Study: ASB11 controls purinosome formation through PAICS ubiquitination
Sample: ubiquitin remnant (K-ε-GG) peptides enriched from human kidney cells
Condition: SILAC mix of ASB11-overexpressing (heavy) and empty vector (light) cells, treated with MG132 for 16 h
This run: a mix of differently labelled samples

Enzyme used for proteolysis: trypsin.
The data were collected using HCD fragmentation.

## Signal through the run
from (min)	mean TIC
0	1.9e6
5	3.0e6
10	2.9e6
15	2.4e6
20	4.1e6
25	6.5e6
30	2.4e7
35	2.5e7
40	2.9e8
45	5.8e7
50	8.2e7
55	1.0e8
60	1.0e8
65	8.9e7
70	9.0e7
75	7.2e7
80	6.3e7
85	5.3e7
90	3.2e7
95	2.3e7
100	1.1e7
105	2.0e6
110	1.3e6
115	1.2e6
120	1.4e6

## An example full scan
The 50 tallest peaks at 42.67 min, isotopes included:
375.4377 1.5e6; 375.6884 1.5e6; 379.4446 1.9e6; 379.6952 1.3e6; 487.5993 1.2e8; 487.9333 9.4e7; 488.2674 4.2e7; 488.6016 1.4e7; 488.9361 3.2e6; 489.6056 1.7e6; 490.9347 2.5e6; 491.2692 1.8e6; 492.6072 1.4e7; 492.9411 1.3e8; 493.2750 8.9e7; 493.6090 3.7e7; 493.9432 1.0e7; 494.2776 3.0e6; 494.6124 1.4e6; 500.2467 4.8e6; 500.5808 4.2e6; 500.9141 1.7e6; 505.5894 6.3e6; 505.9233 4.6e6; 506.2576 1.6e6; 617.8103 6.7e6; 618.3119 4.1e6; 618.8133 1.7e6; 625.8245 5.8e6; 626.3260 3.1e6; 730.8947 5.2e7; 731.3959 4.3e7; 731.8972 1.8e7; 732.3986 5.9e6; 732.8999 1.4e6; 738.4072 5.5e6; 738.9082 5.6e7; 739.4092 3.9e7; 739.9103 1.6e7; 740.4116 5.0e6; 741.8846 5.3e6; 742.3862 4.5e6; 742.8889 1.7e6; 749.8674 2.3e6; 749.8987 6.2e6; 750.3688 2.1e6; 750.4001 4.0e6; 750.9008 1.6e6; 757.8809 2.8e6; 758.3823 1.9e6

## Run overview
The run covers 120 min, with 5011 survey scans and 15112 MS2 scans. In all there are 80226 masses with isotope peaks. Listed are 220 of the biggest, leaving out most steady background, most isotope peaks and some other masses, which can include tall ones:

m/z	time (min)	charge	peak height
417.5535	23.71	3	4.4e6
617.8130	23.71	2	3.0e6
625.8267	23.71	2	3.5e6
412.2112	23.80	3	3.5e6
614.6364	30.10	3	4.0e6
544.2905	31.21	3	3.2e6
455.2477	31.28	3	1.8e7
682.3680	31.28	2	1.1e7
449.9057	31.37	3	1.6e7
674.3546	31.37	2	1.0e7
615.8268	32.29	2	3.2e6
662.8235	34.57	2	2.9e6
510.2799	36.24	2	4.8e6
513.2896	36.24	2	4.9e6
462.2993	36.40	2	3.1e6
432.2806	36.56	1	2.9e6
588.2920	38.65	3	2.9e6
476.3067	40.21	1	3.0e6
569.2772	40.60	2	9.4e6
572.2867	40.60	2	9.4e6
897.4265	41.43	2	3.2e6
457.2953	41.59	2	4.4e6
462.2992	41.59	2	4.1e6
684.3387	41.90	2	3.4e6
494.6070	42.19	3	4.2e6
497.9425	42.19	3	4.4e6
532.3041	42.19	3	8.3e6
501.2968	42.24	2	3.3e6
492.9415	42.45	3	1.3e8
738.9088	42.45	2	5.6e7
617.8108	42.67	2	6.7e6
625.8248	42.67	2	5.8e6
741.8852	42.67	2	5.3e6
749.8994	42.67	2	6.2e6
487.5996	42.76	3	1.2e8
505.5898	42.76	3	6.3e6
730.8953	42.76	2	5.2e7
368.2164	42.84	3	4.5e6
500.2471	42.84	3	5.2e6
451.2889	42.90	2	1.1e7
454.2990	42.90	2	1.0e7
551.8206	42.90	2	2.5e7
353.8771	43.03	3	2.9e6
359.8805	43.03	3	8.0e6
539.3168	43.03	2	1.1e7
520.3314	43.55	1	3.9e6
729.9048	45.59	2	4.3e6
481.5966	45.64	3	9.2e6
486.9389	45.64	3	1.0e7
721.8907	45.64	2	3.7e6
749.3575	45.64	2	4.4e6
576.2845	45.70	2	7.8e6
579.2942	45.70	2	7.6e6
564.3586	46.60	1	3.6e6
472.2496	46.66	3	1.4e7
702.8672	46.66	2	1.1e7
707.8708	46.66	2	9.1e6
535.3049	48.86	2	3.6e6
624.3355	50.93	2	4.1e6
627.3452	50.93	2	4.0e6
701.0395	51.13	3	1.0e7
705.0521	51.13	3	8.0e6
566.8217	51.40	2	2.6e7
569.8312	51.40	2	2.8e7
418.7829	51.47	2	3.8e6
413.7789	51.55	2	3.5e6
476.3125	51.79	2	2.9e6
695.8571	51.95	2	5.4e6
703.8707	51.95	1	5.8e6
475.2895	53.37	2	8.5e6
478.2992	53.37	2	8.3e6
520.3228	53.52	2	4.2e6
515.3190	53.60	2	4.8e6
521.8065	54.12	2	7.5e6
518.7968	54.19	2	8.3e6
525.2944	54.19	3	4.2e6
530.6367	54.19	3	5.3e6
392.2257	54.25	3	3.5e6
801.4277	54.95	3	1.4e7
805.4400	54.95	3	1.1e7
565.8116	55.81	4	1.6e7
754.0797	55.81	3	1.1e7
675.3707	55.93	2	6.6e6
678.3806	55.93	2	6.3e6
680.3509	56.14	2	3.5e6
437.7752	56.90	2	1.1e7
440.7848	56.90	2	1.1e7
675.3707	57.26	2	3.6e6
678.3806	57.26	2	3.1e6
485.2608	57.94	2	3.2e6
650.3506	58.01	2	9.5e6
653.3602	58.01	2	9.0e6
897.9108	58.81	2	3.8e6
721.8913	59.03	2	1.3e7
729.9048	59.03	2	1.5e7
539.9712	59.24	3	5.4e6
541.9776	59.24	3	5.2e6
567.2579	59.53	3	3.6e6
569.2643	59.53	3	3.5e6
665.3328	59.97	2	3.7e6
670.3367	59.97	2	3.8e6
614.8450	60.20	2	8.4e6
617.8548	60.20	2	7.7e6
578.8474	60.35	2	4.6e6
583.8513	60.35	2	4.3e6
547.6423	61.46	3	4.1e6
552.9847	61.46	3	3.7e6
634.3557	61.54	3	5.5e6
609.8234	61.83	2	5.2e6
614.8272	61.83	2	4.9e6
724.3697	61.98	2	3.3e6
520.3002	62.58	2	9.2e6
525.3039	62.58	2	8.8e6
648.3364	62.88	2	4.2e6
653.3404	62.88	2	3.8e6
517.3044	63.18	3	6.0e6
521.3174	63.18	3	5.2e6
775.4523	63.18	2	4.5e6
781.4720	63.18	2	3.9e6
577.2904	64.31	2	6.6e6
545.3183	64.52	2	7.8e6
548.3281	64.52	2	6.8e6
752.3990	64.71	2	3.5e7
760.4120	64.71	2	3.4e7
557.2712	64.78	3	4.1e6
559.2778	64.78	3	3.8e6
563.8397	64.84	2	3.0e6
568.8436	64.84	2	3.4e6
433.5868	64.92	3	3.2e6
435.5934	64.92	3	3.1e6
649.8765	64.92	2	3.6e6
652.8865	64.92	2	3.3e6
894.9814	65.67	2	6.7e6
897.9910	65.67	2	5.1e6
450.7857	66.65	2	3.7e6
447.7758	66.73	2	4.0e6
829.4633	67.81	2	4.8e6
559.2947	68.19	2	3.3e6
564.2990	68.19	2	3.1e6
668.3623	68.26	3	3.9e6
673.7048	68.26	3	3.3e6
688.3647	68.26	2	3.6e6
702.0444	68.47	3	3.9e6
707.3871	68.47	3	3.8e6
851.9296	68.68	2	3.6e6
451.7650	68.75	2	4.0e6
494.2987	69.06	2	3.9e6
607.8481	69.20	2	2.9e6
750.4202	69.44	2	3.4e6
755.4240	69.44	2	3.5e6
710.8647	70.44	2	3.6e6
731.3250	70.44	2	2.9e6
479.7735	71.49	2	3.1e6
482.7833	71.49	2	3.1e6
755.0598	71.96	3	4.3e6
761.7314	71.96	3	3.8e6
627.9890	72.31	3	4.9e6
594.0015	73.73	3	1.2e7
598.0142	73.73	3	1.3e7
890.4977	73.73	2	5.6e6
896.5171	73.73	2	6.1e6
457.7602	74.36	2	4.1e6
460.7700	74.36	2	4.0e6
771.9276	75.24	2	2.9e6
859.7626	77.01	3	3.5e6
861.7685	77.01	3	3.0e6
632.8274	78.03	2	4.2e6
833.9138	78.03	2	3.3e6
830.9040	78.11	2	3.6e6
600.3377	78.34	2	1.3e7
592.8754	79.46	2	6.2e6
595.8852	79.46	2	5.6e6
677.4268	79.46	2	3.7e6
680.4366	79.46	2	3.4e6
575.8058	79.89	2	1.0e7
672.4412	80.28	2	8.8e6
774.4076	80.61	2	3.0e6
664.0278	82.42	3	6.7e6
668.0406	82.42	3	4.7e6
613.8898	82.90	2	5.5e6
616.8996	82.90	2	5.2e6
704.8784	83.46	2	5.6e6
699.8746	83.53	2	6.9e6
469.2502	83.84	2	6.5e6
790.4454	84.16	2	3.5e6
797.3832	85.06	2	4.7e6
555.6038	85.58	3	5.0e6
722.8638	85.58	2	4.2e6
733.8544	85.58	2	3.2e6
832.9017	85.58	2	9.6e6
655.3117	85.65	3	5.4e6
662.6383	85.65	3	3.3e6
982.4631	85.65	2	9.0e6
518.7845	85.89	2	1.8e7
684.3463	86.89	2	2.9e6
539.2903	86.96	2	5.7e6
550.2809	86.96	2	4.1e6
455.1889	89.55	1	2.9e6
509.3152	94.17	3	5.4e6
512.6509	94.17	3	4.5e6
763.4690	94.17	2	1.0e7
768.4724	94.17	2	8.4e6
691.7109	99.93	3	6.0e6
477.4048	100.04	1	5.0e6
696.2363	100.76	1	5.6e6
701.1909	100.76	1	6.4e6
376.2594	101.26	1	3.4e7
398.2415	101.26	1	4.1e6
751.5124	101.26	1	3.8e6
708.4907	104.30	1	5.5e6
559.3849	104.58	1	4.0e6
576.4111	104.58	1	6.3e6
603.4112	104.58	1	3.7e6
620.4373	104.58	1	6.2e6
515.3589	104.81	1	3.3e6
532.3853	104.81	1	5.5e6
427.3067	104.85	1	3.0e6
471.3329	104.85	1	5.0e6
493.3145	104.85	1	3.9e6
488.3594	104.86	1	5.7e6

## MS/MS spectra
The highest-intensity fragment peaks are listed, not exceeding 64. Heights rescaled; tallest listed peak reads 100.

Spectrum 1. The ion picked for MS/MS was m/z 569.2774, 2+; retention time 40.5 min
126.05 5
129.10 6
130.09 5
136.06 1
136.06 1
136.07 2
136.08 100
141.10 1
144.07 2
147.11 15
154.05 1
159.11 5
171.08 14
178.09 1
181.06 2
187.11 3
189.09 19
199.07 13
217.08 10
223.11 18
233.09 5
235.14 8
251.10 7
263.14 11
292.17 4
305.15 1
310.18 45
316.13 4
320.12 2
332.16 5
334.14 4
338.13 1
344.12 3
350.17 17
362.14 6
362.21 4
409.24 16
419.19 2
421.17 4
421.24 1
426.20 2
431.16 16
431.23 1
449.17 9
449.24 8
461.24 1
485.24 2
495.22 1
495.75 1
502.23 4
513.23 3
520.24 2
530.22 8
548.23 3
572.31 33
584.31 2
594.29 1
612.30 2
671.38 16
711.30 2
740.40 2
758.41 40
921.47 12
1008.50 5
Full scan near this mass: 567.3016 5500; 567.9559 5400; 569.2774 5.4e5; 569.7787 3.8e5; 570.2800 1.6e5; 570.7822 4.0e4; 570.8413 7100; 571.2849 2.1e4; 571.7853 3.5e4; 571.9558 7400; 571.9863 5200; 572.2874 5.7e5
Matched peaks: 147.11 y1 +K, 310.18 y2 +Y, 409.24 y3 +V, 572.31 y4 +Y, 671.38 y5 +V, 758.41 y6 +S, 921.47 y7 +Y, 461.24 y7²⁺, 1008.50 y8 +S, 217.08 b2 +ES, 129.10 y1-H2O, 130.09 y1-NH3, 292.17 y2-H2O, 740.40 y6-H2O, 495.75 y8-H2O²⁺, 199.07 b2-H2O, 362.14 b3-H2O, 449.17 b4-H2O, 548.23 b5-H2O, 711.30 b6-H2O, 189.09 a2, 159.11 internal-SV-CO, 187.11 internal-SV, 223.11 internal-SY-CO, 233.09 internal-SY-H2O, 235.14 internal-VY-CO, 251.10 internal-SY, 263.14 internal-VY, 320.12 internal-SYS-H2O, 332.16 internal-YSV-H2O, 338.13 internal-SYS, 350.17 internal-YSV, 362.21 internal-VYV, 426.20 internal-YVY, 449.24 internal-SVYV, 513.23 internal-YSVY, 136.08 Y immonium
First choice: ESYSVYVYK 99%

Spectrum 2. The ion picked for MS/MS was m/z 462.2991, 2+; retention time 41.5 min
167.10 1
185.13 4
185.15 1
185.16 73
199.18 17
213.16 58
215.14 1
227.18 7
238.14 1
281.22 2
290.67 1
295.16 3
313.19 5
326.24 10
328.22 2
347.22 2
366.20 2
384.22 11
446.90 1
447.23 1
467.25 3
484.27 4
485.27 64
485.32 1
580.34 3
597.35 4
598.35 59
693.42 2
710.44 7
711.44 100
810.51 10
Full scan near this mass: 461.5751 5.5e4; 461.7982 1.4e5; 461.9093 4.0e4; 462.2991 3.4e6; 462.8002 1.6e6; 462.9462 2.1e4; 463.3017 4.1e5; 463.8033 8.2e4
Matched peaks: 185.13 y1 +R[Label:13C(6)15N(4)], 313.19 y3 +GA, 384.22 y4 +A, 485.27 y5 +T, 598.35 y6 +I, 711.44 y7 +I, 810.51 y8 +V, 213.16 b2 +LV, 326.24 b3 +I, 290.67 y6-H2O²⁺, 693.42 y7-H2O, 347.22 y7-H2O²⁺, 185.16 a2, 199.18 internal-II-CO, 215.14 internal-IT, 227.18 internal-II, 328.22 internal-IIT
First choice: LVIITAGAR[Label:13C(6)15N(4)] 99%

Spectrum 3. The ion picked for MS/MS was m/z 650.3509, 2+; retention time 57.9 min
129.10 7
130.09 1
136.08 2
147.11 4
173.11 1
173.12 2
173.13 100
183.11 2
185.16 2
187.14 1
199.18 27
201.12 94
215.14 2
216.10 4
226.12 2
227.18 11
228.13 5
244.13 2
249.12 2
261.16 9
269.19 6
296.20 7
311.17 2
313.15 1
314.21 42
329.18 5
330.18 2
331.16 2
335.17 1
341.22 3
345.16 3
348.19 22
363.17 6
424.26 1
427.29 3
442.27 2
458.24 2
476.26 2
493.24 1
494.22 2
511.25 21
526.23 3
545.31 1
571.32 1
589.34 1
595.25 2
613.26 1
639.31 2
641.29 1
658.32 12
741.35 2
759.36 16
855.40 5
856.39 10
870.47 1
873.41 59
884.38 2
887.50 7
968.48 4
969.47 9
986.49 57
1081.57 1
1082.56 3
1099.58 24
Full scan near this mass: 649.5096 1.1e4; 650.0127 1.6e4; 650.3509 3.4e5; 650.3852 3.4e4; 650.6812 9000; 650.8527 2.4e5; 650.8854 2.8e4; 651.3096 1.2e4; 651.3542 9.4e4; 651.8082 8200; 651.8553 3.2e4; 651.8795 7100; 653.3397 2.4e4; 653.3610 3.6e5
Matched peaks: 147.11 y1 +K, 261.16 y2 +N, 348.19 y3 +S, 511.25 y4 +Y, 658.32 y5 +F, 873.41 y7 +NT, 986.49 y8 +I, 1099.58 y9 +I, 201.12 b2 +SL, 314.21 b3 +I, 427.29 b4 +I, 129.10 y1-H2O, 130.09 y1-NH3, 244.13 y2-NH3, 330.18 y3-H2O, 331.16 y3-NH3, 493.24 y4-H2O, 494.22 y4-NH3, 641.29 y5-NH3, 741.35 y6-H2O, 855.40 y7-H2O, 856.39 y7-NH3, 968.48 y8-H2O, 969.47 y8-NH3, 1081.57 y9-H2O, 1082.56 y9-NH3, 183.11 b2-H2O, 296.20 b3-H2O, 173.13 a2, 199.18 internal-LI-CO, 216.10 internal-NT, 227.18 internal-LI, 228.13 internal-IN, 249.12 internal-TF, 311.17 internal-INT-H2O, 329.18 internal-INT, 341.22 internal-IIN, 345.16 internal-NTF-H2O, 363.17 internal-NTF, 442.27 internal-IINT, 526.23 internal-NTFY, 136.08 Y immonium
First choice: SLIINTFYSNK 99%

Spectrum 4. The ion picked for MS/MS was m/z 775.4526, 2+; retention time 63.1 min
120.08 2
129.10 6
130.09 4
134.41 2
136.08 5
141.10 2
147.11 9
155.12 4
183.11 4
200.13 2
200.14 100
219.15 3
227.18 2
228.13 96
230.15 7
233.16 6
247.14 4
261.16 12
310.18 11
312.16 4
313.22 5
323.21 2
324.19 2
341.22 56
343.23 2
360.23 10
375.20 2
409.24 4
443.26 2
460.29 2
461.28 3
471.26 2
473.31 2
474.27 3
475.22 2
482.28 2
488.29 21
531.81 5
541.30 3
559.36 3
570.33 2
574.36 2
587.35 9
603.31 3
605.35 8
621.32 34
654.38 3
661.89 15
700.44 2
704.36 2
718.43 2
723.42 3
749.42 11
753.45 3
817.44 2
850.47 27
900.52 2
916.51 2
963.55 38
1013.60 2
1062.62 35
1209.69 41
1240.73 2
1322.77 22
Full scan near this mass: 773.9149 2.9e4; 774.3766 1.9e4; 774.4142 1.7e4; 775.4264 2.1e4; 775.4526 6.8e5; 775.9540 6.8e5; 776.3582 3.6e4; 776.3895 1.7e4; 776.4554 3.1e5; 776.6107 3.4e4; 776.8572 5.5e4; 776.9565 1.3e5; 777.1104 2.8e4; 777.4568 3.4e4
Matched peaks: 147.11 y1 +K, 310.18 y2 +Y, 409.24 y3 +V, 621.32 y5 +PD, 749.42 y6 +K, 850.47 y7 +T, 963.55 y8 +I, 482.28 y8²⁺, 1062.62 y9 +V, 531.81 y9²⁺, 1209.69 y10 +F, 605.35 y10²⁺, 1322.77 y11 +L, 661.89 y11²⁺, 718.43 y12²⁺ +I, 228.13 b2 +NI, 341.22 b3 +L, 488.29 b4 +F, 587.35 b5 +V, 700.44 b6 +I, 1240.73 b11, 129.10 y1-H2O, 130.09 y1-NH3, 603.31 y5-H2O, 323.21 b3-H2O, 324.19 b3-NH3, 471.26 b4-NH3, 570.33 b5-NH3, 200.14 a2, 313.22 a3, 460.29 a4, 559.36 a5, 219.15 internal-FV-CO, 227.18 internal-IL, 230.15 internal-TK, 233.16 internal-LF-CO, 247.14 internal-FV, 261.16 internal-LF, 312.16 internal-PDV, 343.23 internal-ITK, 360.23 internal-LFV, 461.28 internal-FVIT, 473.31 internal-ILFV, 475.22 internal-PDVY, 120.08 F immonium, 136.08 Y immonium
First choice: NILFVITKPDVYK 99%

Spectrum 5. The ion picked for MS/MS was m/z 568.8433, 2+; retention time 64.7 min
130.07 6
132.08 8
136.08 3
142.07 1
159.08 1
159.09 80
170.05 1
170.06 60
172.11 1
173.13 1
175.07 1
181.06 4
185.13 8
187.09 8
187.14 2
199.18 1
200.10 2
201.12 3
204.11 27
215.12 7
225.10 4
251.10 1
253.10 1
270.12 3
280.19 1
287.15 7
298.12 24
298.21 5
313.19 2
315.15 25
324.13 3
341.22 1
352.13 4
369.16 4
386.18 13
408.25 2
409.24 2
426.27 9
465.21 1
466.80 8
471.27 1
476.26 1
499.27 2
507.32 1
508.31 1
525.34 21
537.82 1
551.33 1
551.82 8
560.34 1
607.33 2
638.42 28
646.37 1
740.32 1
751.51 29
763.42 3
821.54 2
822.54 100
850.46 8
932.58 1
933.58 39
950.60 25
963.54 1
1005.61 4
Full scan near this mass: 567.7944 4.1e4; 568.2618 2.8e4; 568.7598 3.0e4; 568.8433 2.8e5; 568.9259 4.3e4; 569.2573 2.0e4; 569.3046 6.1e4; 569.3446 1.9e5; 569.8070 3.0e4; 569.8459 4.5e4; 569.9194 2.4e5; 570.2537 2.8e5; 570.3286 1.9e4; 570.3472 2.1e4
Matched peaks: 185.13 y1 +R[Label:13C(6)15N(4)], 298.21 y2 +I, 426.27 y3 +Q, 525.34 y4 +V, 638.42 y5 +L, 751.51 y6 +L, 822.54 y7 +A, 950.60 y8 +Q, 315.15 b2 +WQ, 386.18 b3 +A, 499.27 b4 +L, 409.24 y3-NH3, 508.31 y4-NH3, 933.58 y8-NH3, 298.12 b2-NH3, 369.16 b3-NH3, 287.15 a2, 471.27 a4, 560.34 prec-NH3²⁺, 172.11 internal-QA-CO, 200.10 internal-QA, 313.19 internal-QAL, 341.22 internal-LVQ, 159.09 W immonium
First choice: WQALLVQIR[Label:13C(6)15N(4)] 99%

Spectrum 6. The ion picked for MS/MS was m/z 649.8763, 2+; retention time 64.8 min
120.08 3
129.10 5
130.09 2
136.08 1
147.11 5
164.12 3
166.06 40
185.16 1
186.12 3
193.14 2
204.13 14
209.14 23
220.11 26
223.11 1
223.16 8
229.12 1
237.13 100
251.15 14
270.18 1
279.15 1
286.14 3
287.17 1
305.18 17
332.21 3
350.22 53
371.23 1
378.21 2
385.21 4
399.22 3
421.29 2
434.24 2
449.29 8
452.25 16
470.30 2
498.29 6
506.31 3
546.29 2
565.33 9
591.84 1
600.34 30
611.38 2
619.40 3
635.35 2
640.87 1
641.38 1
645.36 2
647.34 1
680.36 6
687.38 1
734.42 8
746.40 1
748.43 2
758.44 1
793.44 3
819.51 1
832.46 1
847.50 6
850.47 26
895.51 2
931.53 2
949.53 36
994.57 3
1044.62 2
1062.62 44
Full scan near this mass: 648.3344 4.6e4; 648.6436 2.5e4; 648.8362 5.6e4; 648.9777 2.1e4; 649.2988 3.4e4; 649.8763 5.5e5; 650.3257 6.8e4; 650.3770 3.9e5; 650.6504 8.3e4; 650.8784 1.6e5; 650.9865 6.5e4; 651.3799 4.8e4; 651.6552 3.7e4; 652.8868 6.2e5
Matched peaks: 147.11 y1 +K, 204.13 y2 +G, 305.18 y3 +T, 452.25 y4 +F, 565.33 y5 +I, 680.36 y6 +D, 793.44 y7 +I, 850.47 y8 +G, 949.53 y9 +V, 1062.62 y10 +L, 600.34 y11²⁺ +H, 237.13 b2 +VH, 350.22 b3 +L, 449.29 b4 +V, 506.31 b5 +G, 734.42 b7 +ID, 847.50 b8 +I, 994.57 b9 +F, 129.10 y1-H2O, 130.09 y1-NH3, 186.12 y2-H2O, 287.17 y3-H2O, 434.24 y4-H2O, 931.53 y9-H2O, 1044.62 y10-H2O, 332.21 b3-H2O, 209.14 a2, 421.29 a4, 819.51 a8, 640.87 prec-H2O²⁺, 223.16 internal-HL-CO, 229.12 internal-ID, 251.15 internal-HL, 270.18 internal-LVG, 286.14 internal-GID, 385.21 internal-VGID, 399.22 internal-GIDI, 120.08 F immonium, 641.38 prec-H2O²⁺ iso1
First choice: VHLVGIDIFTGK 99%

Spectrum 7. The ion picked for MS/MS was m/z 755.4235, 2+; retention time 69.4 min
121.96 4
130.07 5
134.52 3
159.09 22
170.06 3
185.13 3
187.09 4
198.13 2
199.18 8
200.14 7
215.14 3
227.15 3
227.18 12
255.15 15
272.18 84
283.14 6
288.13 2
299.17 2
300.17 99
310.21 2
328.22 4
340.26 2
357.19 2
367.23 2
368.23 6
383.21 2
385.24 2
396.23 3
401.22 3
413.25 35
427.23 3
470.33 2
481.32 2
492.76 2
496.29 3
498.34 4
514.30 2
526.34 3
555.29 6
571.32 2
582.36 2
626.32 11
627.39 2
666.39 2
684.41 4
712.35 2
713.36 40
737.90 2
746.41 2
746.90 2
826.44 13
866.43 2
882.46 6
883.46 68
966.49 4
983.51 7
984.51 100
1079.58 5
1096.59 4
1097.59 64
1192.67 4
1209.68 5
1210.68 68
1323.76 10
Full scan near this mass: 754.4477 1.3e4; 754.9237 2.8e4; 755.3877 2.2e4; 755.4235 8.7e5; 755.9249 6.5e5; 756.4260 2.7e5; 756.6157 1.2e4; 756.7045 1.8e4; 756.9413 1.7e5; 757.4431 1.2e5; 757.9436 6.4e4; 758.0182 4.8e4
Matched peaks: 185.13 y1 +R[Label:13C(6)15N(4)], 299.17 y2 +N, 427.23 y3 +Q, 555.29 y4 +Q, 626.32 y5 +A, 713.36 y6 +S, 826.44 y7 +I, 883.46 y8 +G, 984.51 y9 +T, 492.76 y9²⁺, 1097.59 y10 +L, 1210.68 y11 +L, 1323.76 y12 +L, 300.17 b2 +WL, 413.25 b3 +L, 526.34 b4 +L, 627.39 b5 +T, 684.41 b6 +G, 866.43 y8-NH3, 966.49 y9-H2O, 1079.58 y10-H2O, 1192.67 y11-H2O, 666.39 b6-H2O, 272.18 a2, 746.90 prec-NH3²⁺, 199.18 internal-LL-CO, 215.14 internal-LT, 227.18 internal-LL, 310.21 internal-LLT-H2O, 328.22 internal-LLT, 340.26 internal-LLL, 385.24 internal-LLTG, 159.09 W immonium
First choice: WLLLTGISAQQNR[Label:13C(6)15N(4)] 99%

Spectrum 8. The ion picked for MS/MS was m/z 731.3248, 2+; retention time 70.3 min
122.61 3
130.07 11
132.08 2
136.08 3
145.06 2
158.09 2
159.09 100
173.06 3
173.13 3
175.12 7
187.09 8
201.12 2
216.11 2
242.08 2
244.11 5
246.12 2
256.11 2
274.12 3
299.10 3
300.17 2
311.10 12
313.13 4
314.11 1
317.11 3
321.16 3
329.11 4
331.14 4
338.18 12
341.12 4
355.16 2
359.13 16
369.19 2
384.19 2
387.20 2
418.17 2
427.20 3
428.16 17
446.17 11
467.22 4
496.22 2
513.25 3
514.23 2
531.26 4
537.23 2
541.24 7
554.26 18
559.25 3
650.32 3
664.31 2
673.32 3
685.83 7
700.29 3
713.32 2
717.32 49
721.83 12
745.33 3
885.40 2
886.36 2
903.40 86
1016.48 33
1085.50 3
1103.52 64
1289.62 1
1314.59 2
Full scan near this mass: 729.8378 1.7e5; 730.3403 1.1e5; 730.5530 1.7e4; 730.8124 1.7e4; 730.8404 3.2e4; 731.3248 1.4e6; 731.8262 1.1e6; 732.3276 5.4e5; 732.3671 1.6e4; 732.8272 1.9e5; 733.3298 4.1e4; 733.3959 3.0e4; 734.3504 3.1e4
Matched peaks: 175.12 y1 +R, 338.18 y2 +Y, 467.22 y3 +E, 554.26 y4 +S, 717.32 y5 +Y, 903.40 y6 +W, 1016.48 y7 +L, 1103.52 y8 +S, 173.06 b2 +DG, 359.13 b3 +W, 446.17 b4 +S, 559.25 b5 +L, 745.33 b6 +W, 158.09 y1-NH3, 321.16 y2-NH3, 537.23 y4-NH3, 700.29 y5-NH3, 1085.50 y8-H2O, 341.12 b3-H2O, 428.16 b4-H2O, 541.24 b5-H2O, 145.06 a2, 331.14 a3, 418.17 a4, 531.26 a5, 173.13 internal-SL-CO, 201.12 internal-SL, 216.11 internal-GW-CO, 244.11 internal-GW, 246.12 internal-WS-CO, 256.11 internal-WS-H2O, 274.12 internal-WS, 300.17 internal-LW, 369.19 internal-WSL-H2O, 387.20 internal-WSL, 136.08 Y immonium, 159.09 W immonium
First choice: DGWSLWYSEYR 99%

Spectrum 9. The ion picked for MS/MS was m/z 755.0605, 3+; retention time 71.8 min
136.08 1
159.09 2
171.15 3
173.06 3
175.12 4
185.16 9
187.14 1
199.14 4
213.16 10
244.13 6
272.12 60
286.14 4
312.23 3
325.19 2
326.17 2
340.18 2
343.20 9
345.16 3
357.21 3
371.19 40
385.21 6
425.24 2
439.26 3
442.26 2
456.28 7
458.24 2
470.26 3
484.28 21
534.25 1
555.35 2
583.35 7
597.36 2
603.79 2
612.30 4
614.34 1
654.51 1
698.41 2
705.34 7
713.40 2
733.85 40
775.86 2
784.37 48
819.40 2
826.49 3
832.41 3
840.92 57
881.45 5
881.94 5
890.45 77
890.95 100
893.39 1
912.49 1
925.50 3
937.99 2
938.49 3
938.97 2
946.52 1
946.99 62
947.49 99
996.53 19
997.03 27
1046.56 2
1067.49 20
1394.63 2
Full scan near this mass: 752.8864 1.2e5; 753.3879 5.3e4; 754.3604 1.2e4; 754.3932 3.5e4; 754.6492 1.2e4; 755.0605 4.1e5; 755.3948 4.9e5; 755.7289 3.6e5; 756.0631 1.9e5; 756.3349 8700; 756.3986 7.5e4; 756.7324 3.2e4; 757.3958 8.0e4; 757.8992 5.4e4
Matched peaks: 175.12 y1 +R, 1067.49 y10, 534.25 y10²⁺, 612.30 y11²⁺ +R, 705.34 y12²⁺ +W, 733.85 y13²⁺ +G, 784.37 y14²⁺ +T, 840.92 y15²⁺ +L, 890.45 y16²⁺ +V, 946.99 y17²⁺ +I, 996.53 y18²⁺ +V, 173.06 b2 +GD, 272.12 b3 +V, 371.19 b4 +V, 484.28 b5 +I, 583.35 b6 +V, 603.79 y11-NH3²⁺, 775.86 y14-NH3²⁺, 881.45 y16-H2O²⁺, 881.94 y16-NH3²⁺, 937.99 y17-H2O²⁺, 244.13 a3, 343.20 a4, 456.28 a5, 555.35 a6, 171.15 internal-VV-CO, 185.16 internal-VI-CO, 199.14 internal-VV, 213.16 internal-VI, 312.23 internal-VVI, 345.16 internal-TGW, 458.24 internal-LTGW, 159.09 W immonium, 890.95 y16²⁺ iso1, 938.49 y17-H2O²⁺ iso1, 947.49 y17²⁺ iso1, 997.03 y18²⁺ iso1
First choice: GDVVIVLTGWRPGSGFTNTMR 99%

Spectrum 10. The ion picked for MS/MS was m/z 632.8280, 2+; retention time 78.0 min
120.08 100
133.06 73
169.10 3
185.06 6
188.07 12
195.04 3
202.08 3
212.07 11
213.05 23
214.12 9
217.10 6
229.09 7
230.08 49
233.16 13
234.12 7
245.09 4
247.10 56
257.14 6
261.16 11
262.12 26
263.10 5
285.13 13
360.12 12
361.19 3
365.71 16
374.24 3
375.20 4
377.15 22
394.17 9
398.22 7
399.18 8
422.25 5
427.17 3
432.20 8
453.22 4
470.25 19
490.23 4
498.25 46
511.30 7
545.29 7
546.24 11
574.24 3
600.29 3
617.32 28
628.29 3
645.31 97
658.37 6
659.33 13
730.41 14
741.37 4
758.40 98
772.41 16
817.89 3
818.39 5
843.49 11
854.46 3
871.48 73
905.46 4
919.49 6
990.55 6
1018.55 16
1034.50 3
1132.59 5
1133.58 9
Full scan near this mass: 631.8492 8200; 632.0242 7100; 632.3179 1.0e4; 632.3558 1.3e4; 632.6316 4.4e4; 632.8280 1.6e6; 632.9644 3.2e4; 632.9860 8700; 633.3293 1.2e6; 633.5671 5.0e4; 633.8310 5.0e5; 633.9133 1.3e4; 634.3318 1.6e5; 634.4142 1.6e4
Matched peaks: 133.06 y1 +N, 247.10 y2 +N, 394.17 y3 +F, 214.12 b2 +VN, 361.19 b3 +F, 498.25 b4 +H, 645.31 b5 +F, 758.40 b6 +I, 871.48 b7 +L, 1018.55 b8 +F, 1132.59 b9 +N, 229.09 y2-H2O, 230.08 y2-NH3, 377.15 y3-NH3, 490.23 y4-NH3, 1034.50 y8-NH3, 628.29 b5-NH3, 741.37 b6-NH3, 854.46 b7-NH3, 470.25 a4, 617.32 a5, 730.41 a6, 843.49 a7, 990.55 a8, 233.16 internal-FI-CO, 234.12 internal-NF-CO, 257.14 internal-FH-CO, 261.16 internal-FI, 262.12 internal-NF, 285.13 internal-FH, 374.24 internal-FIL, 375.20 internal-LFN, 398.22 internal-HFI, 399.18 internal-NFH, 432.20 internal-FHF, 511.30 internal-HFIL, 545.29 internal-FHFI, 546.24 internal-NFHF, 120.08 F immonium
First choice: VNFHFILFNN 99%

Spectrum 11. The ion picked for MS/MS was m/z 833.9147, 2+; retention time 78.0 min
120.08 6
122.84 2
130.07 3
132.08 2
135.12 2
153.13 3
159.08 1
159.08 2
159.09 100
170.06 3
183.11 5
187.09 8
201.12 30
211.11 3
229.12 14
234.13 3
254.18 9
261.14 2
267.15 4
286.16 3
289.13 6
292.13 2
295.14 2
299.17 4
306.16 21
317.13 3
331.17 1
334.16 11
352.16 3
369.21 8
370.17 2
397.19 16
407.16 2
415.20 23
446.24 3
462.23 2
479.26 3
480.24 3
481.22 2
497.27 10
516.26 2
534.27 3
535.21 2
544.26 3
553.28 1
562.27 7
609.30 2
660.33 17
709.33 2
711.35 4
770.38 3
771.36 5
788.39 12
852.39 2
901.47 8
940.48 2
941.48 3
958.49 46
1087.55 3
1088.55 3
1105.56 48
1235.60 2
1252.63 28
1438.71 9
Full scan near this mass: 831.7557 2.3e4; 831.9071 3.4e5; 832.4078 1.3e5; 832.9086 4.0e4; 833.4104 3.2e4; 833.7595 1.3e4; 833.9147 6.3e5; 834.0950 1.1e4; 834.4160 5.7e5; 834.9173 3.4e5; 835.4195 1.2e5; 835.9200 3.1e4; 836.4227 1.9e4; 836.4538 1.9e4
Matched peaks: 153.13 y1 +K[Label:13C(6)], 254.18 y2 +T, 369.21 y3 +D, 497.27 y4 +Q, 660.33 y5 +Y, 788.39 y6 +Q, 901.47 y7 +L, 958.49 y8 +G, 1105.56 y9 +F, 553.28 y9²⁺, 1252.63 y10 +F, 1438.71 y11 +W, 229.12 b2 +EV, 415.20 b3 +W, 562.27 b4 +F, 709.33 b5 +F, 135.12 y1-H2O, 479.26 y4-H2O, 480.24 y4-NH3, 770.38 y6-H2O, 771.36 y6-NH3, 940.48 y8-H2O, 941.48 y8-NH3, 1087.55 y9-H2O, 1088.55 y9-NH3, 1235.60 y10-NH3, 711.35 y11-NH3²⁺, 211.11 b2-H2O, 397.19 b3-H2O, 544.26 b4-H2O, 201.12 a2, 534.27 a4, 267.15 internal-FF-CO, 286.16 internal-VW, 292.13 internal-QY, 295.14 internal-FF, 299.17 internal-GLQ, 306.16 internal-WF-CO, 334.16 internal-WF, 352.16 internal-FFG, 407.16 internal-YQD, 446.24 internal-FGLQ, 462.23 internal-GLQY, 481.22 internal-WFF, 535.21 internal-QYQD, 120.08 F immonium, 159.09 W immonium
First choice: EVWFFGLQYQDTK[Label:13C(6)] 99%

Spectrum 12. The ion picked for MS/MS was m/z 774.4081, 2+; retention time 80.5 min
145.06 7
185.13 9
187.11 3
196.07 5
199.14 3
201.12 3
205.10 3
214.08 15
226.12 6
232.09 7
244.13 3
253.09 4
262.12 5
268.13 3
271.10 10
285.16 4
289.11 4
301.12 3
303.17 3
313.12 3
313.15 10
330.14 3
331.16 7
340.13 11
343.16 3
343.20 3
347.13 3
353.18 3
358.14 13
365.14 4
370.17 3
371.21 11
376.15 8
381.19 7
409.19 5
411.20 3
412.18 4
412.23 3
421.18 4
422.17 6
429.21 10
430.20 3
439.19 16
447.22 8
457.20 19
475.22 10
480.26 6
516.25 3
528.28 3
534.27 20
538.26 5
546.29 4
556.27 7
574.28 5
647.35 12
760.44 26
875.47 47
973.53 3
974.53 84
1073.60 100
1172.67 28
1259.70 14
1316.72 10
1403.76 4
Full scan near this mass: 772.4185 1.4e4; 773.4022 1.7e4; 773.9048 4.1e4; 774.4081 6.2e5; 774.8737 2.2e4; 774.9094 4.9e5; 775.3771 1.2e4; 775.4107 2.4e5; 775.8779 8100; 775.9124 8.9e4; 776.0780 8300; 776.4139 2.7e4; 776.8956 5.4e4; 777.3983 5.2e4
Matched peaks: 371.21 y2 +WR[Label:13C(6)15N(4)], 534.27 y3 +Y, 647.35 y4 +L, 760.44 y5 +L, 875.47 y6 +D, 974.53 y7 +V, 1073.60 y8 +V, 1172.67 y9 +V, 1259.70 y10 +S, 1316.72 y11 +G, 1403.76 y12 +S, 232.09 b3 +GSS, 289.11 b4 +G, 376.15 b5 +S, 475.22 b6 +V, 574.28 b7 +V, 214.08 b3-H2O, 271.10 b4-H2O, 358.14 b5-H2O, 457.20 b6-H2O, 556.27 b7-H2O, 447.22 a6, 546.29 a7, 145.06 internal-SG, 187.11 internal-SV, 199.14 internal-VV, 226.12 internal-GSV-H2O, 244.13 internal-GSV, 331.16 internal-SGSV, 343.20 internal-GSVV
First choice: GSSGSVVVDLLYWR[Label:13C(6)15N(4)] 99%

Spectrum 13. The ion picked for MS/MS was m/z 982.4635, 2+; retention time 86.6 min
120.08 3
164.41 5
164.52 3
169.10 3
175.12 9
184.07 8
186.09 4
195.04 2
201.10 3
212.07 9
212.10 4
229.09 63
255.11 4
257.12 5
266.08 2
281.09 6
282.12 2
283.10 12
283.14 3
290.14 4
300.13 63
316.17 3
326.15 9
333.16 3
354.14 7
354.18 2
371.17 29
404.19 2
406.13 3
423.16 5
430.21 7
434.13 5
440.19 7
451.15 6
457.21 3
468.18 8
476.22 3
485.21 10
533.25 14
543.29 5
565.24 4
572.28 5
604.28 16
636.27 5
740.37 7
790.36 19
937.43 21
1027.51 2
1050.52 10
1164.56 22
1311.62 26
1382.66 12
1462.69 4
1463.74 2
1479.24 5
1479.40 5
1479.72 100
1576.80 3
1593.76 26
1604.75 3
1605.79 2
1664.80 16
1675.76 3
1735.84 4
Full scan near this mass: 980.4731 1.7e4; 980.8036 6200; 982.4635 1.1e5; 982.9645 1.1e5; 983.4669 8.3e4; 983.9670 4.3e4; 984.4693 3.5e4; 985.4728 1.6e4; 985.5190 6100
Matched peaks: 175.12 y1 +R, 290.14 y2 +D, 476.22 y3 +W, 533.25 y4 +G, 604.28 y5 +A, 790.36 y6 +W, 937.43 y7 +F, 1050.52 y8 +L, 1164.56 y9 +N, 1311.62 y10 +F, 1382.66 y11 +A, 1479.72 y12 +P, 740.37 y12²⁺, 1593.76 y13 +N, 1664.80 y14 +A, 1735.84 y15 +A, 229.09 b2 +NN, 300.13 b3 +A, 371.17 b4 +A, 485.21 b5 +N, 1462.69 y12-NH3, 212.07 b2-NH3, 282.12 b3-H2O, 283.10 b3-NH3, 354.14 b4-NH3, 468.18 b5-NH3, 565.24 b6-NH3, 636.27 b7-NH3, 201.10 a2, 457.21 a5, 169.10 internal-PA, 186.09 internal-NA, 212.10 internal-NP, 257.12 internal-NAA, 283.14 internal-ANP, 316.17 internal-PAF, 333.16 internal-AFN, 354.18 internal-AANP, 430.21 internal-NPAF, 543.29 internal-PAFNL, 120.08 F immonium
First choice: NNAANPAFNLFWAGWDR 99%

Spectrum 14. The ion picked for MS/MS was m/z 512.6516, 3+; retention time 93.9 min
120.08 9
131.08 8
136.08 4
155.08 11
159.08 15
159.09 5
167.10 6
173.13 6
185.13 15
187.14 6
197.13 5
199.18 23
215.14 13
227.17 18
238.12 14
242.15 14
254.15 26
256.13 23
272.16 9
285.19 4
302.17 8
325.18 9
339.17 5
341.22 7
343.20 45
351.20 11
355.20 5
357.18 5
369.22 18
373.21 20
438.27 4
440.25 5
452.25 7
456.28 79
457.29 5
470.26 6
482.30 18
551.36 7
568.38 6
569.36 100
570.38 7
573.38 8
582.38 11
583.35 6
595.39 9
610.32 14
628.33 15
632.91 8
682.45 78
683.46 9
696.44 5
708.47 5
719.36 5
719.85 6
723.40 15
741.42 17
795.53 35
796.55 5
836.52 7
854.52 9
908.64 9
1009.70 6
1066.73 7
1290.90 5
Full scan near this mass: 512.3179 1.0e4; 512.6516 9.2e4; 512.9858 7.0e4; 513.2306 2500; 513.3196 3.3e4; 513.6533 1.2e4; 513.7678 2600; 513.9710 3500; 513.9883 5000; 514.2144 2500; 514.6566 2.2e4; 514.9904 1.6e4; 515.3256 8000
Matched peaks: 185.13 y1 +R[Label:13C(6)15N(4)], 242.15 y2 +G, 343.20 y3 +T, 456.28 y4 +L, 569.36 y5 +I, 285.19 y5²⁺, 682.45 y6 +I, 795.53 y7 +L, 582.38 y11²⁺, 632.91 y12²⁺ +T, 159.08 b2 +AS, 272.16 b3 +I, 373.21 b4 +T, 470.26 b5 +P, 628.33 b7 +GT, 741.42 b8 +I, 325.18 y3-H2O, 438.27 y4-H2O, 551.36 y5-H2O, 573.38 y11-H2O²⁺, 254.15 b3-H2O, 355.20 b4-H2O, 452.25 b5-H2O, 610.32 b7-H2O, 723.40 b8-H2O, 131.08 a2, 155.08 internal-PG, 187.14 internal-IT-CO, 197.13 internal-IT-H2O, 199.18 internal-IL-CO, 215.14 internal-IT, 227.17 internal-IL, 238.12 internal-TPG-H2O, 256.13 internal-TPG, 302.17 internal-SIT, 357.18 internal-TPGT, 369.22 internal-ITPG, 482.30 internal-PGTIL, 595.39 internal-PGTILI, 457.29 y4 iso1
First choice: ASITPGTILIILTGR[Label:13C(6)15N(4)] 99%

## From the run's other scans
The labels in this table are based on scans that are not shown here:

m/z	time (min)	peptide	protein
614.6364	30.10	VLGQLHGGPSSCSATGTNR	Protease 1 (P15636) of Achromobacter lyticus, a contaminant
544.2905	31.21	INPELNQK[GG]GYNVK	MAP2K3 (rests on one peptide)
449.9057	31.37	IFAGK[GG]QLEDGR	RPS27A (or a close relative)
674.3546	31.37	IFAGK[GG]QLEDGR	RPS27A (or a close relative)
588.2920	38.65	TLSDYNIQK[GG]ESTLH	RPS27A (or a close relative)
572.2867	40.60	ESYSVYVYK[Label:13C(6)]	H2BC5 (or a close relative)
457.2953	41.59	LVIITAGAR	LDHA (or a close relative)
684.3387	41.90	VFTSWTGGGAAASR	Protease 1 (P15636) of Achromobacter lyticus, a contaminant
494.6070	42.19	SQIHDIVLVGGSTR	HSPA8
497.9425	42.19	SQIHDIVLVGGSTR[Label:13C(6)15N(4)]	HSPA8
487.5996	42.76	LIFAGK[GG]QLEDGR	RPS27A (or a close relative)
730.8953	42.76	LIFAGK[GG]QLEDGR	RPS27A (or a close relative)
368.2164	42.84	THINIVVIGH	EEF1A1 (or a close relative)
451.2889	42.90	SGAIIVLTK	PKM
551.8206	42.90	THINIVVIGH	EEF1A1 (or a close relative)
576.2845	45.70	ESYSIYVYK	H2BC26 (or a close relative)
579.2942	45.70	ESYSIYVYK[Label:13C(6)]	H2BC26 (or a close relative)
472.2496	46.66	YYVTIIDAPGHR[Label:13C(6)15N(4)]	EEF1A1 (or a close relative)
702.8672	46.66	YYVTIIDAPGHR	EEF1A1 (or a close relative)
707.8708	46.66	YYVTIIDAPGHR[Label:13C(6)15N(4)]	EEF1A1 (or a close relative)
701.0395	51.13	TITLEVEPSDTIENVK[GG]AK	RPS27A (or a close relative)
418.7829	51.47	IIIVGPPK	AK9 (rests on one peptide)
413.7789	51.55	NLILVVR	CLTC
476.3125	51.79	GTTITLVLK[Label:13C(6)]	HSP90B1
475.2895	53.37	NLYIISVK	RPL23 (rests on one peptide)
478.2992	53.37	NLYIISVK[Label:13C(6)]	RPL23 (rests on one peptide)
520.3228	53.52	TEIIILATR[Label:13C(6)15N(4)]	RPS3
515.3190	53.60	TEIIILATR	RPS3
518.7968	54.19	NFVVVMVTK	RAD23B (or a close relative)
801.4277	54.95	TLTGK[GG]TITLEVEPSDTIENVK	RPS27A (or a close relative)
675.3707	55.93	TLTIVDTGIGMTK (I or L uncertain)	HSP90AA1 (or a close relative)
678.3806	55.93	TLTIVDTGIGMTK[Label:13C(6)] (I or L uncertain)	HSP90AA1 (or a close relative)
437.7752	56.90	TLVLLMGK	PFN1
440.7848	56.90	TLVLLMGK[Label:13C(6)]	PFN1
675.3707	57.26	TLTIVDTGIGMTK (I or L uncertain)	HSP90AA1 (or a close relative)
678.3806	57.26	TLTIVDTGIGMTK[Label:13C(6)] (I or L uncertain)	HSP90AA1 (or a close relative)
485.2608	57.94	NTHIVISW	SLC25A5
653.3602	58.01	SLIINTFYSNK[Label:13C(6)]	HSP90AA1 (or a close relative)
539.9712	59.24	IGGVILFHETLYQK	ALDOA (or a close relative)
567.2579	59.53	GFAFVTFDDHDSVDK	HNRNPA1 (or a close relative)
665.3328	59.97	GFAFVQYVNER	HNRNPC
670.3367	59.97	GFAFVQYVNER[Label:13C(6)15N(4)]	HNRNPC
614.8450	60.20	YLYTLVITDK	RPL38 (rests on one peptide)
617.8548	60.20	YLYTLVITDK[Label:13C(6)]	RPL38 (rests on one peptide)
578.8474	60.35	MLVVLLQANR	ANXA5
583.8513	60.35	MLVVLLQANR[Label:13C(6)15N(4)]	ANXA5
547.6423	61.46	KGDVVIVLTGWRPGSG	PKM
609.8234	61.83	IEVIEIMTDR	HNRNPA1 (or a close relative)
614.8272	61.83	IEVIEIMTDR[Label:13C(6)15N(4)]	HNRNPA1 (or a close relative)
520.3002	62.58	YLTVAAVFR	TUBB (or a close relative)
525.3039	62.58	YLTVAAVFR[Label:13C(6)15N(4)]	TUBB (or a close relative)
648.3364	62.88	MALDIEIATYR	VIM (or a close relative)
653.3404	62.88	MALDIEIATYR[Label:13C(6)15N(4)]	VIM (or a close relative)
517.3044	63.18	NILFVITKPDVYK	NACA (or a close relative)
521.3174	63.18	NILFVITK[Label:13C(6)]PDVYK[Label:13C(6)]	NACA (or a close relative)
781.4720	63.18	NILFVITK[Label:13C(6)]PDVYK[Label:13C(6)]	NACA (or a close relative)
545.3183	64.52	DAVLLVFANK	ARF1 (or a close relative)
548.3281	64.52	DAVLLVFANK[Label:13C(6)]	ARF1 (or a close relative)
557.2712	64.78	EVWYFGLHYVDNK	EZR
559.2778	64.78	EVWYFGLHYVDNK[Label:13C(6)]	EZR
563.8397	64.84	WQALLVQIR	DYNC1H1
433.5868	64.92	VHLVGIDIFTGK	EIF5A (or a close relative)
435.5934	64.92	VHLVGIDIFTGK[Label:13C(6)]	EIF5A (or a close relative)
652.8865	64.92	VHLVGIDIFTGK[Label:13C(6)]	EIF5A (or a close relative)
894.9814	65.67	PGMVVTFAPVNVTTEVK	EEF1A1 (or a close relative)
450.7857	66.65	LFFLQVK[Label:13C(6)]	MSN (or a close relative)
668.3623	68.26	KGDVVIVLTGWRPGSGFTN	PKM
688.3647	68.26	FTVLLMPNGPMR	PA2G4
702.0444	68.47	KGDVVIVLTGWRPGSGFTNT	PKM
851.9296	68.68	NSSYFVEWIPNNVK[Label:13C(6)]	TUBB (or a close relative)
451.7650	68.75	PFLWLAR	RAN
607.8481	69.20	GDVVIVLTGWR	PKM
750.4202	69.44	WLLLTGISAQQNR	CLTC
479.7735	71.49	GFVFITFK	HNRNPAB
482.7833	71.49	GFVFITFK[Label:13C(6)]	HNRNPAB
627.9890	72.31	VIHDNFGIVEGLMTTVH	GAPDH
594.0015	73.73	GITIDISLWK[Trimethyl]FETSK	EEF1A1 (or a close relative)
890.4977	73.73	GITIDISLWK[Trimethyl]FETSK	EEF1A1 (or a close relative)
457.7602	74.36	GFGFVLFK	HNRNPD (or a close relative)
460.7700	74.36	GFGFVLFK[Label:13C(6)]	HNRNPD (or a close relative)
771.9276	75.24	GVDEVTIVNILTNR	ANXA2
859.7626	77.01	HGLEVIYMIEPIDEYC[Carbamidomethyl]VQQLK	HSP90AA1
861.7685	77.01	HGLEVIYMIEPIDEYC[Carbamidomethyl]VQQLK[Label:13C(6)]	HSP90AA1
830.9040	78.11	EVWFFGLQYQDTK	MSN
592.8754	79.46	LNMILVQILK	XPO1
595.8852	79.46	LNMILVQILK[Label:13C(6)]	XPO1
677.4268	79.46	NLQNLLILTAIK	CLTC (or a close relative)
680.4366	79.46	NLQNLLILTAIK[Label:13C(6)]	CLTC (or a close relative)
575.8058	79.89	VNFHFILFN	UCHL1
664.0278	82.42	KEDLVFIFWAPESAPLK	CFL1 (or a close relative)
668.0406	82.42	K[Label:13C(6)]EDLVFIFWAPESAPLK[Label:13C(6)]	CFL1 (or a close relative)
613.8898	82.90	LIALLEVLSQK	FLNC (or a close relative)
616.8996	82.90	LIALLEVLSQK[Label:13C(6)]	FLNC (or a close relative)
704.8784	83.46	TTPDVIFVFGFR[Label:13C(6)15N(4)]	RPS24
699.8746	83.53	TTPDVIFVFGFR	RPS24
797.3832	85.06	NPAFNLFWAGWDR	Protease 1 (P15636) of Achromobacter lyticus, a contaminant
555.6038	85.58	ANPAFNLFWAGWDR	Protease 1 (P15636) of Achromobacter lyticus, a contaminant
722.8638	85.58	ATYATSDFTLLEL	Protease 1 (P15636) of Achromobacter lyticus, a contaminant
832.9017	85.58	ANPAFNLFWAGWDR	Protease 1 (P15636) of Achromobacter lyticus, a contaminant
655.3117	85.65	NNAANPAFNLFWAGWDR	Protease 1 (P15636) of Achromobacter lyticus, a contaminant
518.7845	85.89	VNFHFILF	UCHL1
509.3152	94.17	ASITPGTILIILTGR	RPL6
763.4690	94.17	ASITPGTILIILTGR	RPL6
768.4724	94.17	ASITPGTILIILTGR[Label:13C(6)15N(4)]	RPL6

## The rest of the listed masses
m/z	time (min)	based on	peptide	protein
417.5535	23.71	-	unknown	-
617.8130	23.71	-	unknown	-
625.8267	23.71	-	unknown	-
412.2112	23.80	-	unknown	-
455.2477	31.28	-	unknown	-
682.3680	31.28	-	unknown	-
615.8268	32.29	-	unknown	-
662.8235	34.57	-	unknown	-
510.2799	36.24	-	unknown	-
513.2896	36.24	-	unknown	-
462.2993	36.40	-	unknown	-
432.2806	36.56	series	likely a PEG-type polymer or detergent, one of a series 44.026 Da apart in neutral mass	-
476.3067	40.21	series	likely a PEG-type polymer or detergent, one of a series 44.026 Da apart in neutral mass	-
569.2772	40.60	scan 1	ESYSVYVYK	H2BC5 (or a close relative)
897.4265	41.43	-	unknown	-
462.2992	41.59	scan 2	LVIITAGAR[Label:13C(6)15N(4)]	LDHA (or a close relative)
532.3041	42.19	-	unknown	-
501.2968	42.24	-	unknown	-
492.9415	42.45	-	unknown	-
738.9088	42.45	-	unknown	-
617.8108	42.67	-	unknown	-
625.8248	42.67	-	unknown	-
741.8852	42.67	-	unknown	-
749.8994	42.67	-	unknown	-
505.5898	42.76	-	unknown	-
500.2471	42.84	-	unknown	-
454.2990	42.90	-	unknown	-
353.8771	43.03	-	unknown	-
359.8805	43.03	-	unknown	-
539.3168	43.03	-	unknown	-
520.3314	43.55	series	likely a PEG-type polymer or detergent, one of a series 44.026 Da apart in neutral mass	-
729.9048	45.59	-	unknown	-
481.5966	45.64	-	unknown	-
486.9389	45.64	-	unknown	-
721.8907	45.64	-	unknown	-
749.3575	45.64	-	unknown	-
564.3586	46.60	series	likely a PEG-type polymer or detergent, one of a series 44.026 Da apart in neutral mass	-
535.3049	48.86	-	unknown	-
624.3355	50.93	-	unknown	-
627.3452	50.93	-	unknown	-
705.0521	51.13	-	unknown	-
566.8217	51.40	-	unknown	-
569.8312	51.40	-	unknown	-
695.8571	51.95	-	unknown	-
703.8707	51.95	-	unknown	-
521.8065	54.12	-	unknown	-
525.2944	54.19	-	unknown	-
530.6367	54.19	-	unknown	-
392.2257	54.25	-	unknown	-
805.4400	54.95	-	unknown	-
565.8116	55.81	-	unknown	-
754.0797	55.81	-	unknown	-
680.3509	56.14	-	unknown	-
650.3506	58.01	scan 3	SLIINTFYSNK	HSP90AA1 (or a close relative)
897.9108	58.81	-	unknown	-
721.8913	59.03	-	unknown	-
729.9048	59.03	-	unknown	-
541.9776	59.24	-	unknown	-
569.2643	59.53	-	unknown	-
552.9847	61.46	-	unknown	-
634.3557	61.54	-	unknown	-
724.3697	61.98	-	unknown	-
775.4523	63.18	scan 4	NILFVITKPDVYK	NACA (or a close relative)
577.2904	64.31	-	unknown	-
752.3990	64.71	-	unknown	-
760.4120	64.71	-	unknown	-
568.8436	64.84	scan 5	WQALLVQIR[Label:13C(6)15N(4)]	DYNC1H1
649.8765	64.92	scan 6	VHLVGIDIFTGK	EIF5A (or a close relative)
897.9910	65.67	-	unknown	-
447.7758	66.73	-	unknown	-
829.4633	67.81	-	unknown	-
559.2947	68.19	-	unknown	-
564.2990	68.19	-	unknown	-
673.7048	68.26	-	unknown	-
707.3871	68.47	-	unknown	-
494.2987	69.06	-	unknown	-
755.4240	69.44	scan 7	WLLLTGISAQQNR[Label:13C(6)15N(4)]	CLTC
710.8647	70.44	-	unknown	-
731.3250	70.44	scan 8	DGWSLWYSEYR	EEF1G
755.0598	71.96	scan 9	GDVVIVLTGWRPGSGFTNTMR	PKM
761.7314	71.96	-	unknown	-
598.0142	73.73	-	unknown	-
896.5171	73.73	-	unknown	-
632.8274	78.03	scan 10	VNFHFILFNN	UCHL1
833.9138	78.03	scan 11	EVWFFGLQYQDTK[Label:13C(6)]	MSN
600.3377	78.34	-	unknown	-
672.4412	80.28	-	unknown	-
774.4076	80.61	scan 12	GSSGSVVVDLLYWR[Label:13C(6)15N(4)]	RTN4
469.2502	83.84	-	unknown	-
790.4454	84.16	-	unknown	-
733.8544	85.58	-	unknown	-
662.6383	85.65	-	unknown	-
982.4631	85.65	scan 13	NNAANPAFNLFWAGWDR	Protease 1 (P15636) of Achromobacter lyticus, a contaminant
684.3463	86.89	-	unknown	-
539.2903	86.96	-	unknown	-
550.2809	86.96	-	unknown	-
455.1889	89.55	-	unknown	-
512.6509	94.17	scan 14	ASITPGTILIILTGR[Label:13C(6)15N(4)]	RPL6
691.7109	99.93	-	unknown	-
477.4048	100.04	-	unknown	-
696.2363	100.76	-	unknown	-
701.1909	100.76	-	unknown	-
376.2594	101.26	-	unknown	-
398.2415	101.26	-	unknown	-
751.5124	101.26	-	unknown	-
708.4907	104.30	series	likely a PEG-type polymer or detergent, one of a series 44.026 Da apart in neutral mass	-
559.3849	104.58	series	likely a PEG-type polymer or detergent, one of a series 44.026 Da apart in neutral mass	-
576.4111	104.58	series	likely a PEG-type polymer or detergent, one of a series 44.026 Da apart in neutral mass	-
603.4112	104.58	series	likely a PEG-type polymer or detergent, one of a series 44.026 Da apart in neutral mass	-
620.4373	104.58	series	likely a PEG-type polymer or detergent, one of a series 44.026 Da apart in neutral mass	-
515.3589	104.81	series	likely a PEG-type polymer or detergent, one of a series 44.026 Da apart in neutral mass	-
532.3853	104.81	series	likely a PEG-type polymer or detergent, one of a series 44.026 Da apart in neutral mass	-
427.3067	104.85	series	likely a PEG-type polymer or detergent, one of a series 44.026 Da apart in neutral mass	-
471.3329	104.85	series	likely a PEG-type polymer or detergent, one of a series 44.026 Da apart in neutral mass	-
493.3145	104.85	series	likely a PEG-type polymer or detergent, one of a series 44.026 Da apart in neutral mass	-
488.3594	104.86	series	likely a PEG-type polymer or detergent, one of a series 44.026 Da apart in neutral mass	-

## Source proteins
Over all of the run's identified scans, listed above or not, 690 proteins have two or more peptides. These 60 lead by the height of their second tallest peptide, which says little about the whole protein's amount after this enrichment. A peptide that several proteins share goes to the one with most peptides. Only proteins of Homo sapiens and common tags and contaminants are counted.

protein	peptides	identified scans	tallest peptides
Elongation factor 1-alpha 1 (EEF1A1, P68104) (or a close relative)	20	79	2.5e7 1.5e7 1.2e7
Ubiquitin-ribosomal protein eS31 fusion protein (RPS27A, P62979)	25	79	1.2e8 1.4e7 1.3e7
Ubiquitin carboxyl-terminal hydrolase isozyme L1 (UCHL1, P09936)	12	17	1.8e7 1.0e7 4.2e6
Protease 1 (P15636, Achromobacter lyticus), a common contaminant	25	34	9.6e6 9.0e6 4.7e6
Heat shock protein HSP 90-alpha (HSP90AA1, P07900)	32	61	9.5e6 6.6e6 3.5e6
Tubulin beta chain (TUBB, P07437)	22	41	9.2e6 4.7e6 1.5e6
Heat shock cognate 71 kDa protein (HSPA8, P11142)	43	66	5.5e6 4.4e6 1.3e6
Pyruvate kinase PKM (PKM, P14618)	40	58	1.1e7 4.3e6 4.1e6
Heterogeneous nuclear ribonucleoprotein A1 (HNRNPA1, P09651) (or a close relative)	10	18	5.2e6 3.6e6 1.8e6
Moesin (MSN, P26038)	7	12	3.7e6 3.6e6 7.5e5
Clathrin heavy chain 1 (CLTC, Q00610)	28	44	3.7e6 3.5e6 3.5e6
Glyceraldehyde-3-phosphate dehydrogenase (GAPDH, P04406)	31	46	4.9e6 2.8e6 2.6e6
ADP/ATP translocase 2 (SLC25A5, P05141)	13	19	3.2e6 2.8e6 7.6e5
Heat shock 70 kDa protein 1A (HSPA1A, P0DMV8)	33	54	3.0e6 2.6e6 1.8e6
Elongation factor 2 (EEF2, P13639)	31	50	2.7e6 2.5e6 1.4e6
Alpha-actinin-4 (ACTN4, O43707)	25	41	2.7e6 2.4e6 2.1e6
Filamin-C (FLNC, Q14315)	21	33	5.5e6 2.4e6 5.3e5
Vimentin (VIM, P08670)	13	23	4.2e6 2.2e6 2.2e6
Cofilin-1 (CFL1, P23528)	9	20	6.7e6 2.2e6 4.1e5
Heterogeneous nuclear ribonucleoprotein A/B (HNRNPAB, Q99729)	9	12	3.1e6 2.1e6 1.4e6
Histone H2B type 1-D (H2BC5, P58876) (or a close relative)	5	9	9.4e6 2.1e6 1.7e6
Alpha-enolase (ENO1, P06733)	19	41	2.2e6 1.9e6 1.7e6
Large ribosomal subunit protein eL28 (RPL28, P46779)	2	3	2.4e6 1.9e6
Tubulin alpha-1B chain (TUBA1B, P68363) (or a close relative)	29	42	2.2e6 1.8e6 1.7e6
Heterogeneous nuclear ribonucleoprotein D0 (HNRNPD, Q14103)	7	10	4.1e6 1.8e6 8.8e5
Cytoplasmic dynein 1 heavy chain 1 (DYNC1H1, Q14204)	32	52	3.4e6 1.7e6 1.2e6
60 kDa heat shock protein, mitochondrial (HSPD1, P10809)	12	25	2.5e6 1.7e6 1.5e6
Exportin-1 (XPO1, O14980)	13	22	6.2e6 1.7e6 6.8e5
Platelet-activating factor acetylhydrolase IB subunit alpha1 (PAFAH1B3, Q15102)	3	6	1.9e6 1.7e6 3.0e5
Profilin-1 (PFN1, P07737)	10	23	1.1e7 1.6e6 1.1e6
Annexin A2 (ANXA2, P07355)	11	16	2.9e6 1.6e6 1.4e6
Actin, cytoplasmic 2 (ACTG1, P63261)	24	44	1.7e6 1.5e6 1.0e6
Eukaryotic translation initiation factor 3 subunit B (EIF3B, P55884)	12	25	2.5e6 1.5e6 6.3e5
Annexin A5 (ANXA5, P08758)	6	14	4.6e6 1.5e6 3.2e5
Nascent polypeptide-associated complex subunit alpha (NACA, Q13765)	4	9	6.0e6 1.5e6 4.9e5
U5 small nuclear ribonucleoprotein 200 kDa helicase (SNRNP200, O75643)	8	11	1.8e6 1.4e6 7.1e5
Large ribosomal subunit protein eL20 (RPL18A, Q02543)	4	7	2.0e6 1.4e6 2.0e5
Elongation factor 1-gamma (EEF1G, P26641)	12	18	2.9e6 1.3e6 3.4e5
Nucleolin (NCL, P19338)	10	16	2.2e6 1.3e6 1.2e6
UDP-N-acetylhexosamine pyrophosphorylase (UAP1, Q16222)	15	19	1.9e6 1.2e6 4.5e5
Pre-mRNA-processing-splicing factor 8 (PRPF8, Q6P2Q9)	10	17	2.7e6 1.2e6 4.7e5
Heterogeneous nuclear ribonucleoproteins A2/B1 (HNRNPA2B1, P22626)	5	8	1.4e6 1.2e6 7.6e5
Histone H2B type 3-B (H2BC26, Q8N257) (or a close relative)	2	3	7.8e6 1.2e6
Alpha-actinin-1 (ACTN1, P12814)	6	13	2.0e6 1.1e6 3.2e5
High mobility group protein B1 (HMGB1, P09429)	5	8	1.9e6 1.1e6 5.6e5
Small ribosomal subunit protein uS7 (RPS5, P46782)	4	7	2.1e6 1.1e6 2.3e5
14-3-3 protein zeta/delta (YWHAZ, P63104)	10	17	1.3e7 1.0e6 6.8e5
L-lactate dehydrogenase B chain (LDHB, P07195)	9	17	3.2e6 1.0e6 1.0e6
Ras-related protein Rab-2A (RAB2A, P61019)	7	13	1.2e6 1.0e6 6.5e5
Triosephosphate isomerase (TPI1, P60174)	7	11	2.0e6 1.0e6 3.9e5
Stearoyl-CoA desaturase (SCD, O00767)	11	12	1.8e6 9.9e5 2.9e5
Large ribosomal subunit protein eL6 (RPL6, Q02878)	12	24	1.0e7 9.8e5 9.1e5
Small ribosomal subunit protein RACK1 (RACK1, P63244)	7	10	3.5e6 9.8e5 3.1e5
Annexin A1 (ANXA1, P04083)	7	15	1.0e6 9.7e5 7.1e5
Transportin-1 (TNPO1, Q92973)	8	11	1.6e6 9.6e5 4.0e5
Coactosin-like protein (COTL1, Q14019)	2	7	1.7e6 9.6e5
Activator of 90 kDa heat shock protein ATPase homolog 1 (AHSA1, O95433)	6	11	9.5e5 9.4e5 8.9e5
Phosphatidylethanolamine-binding protein 1 (PEBP1, P30086)	6	10	1.9e6 9.4e5 5.6e5
Coatomer subunit beta (COPB1, P53618)	9	15	2.1e6 9.3e5 3.6e5
Lupus La protein (SSB, P05455)	5	7	1.2e6 9.3e5 7.5e5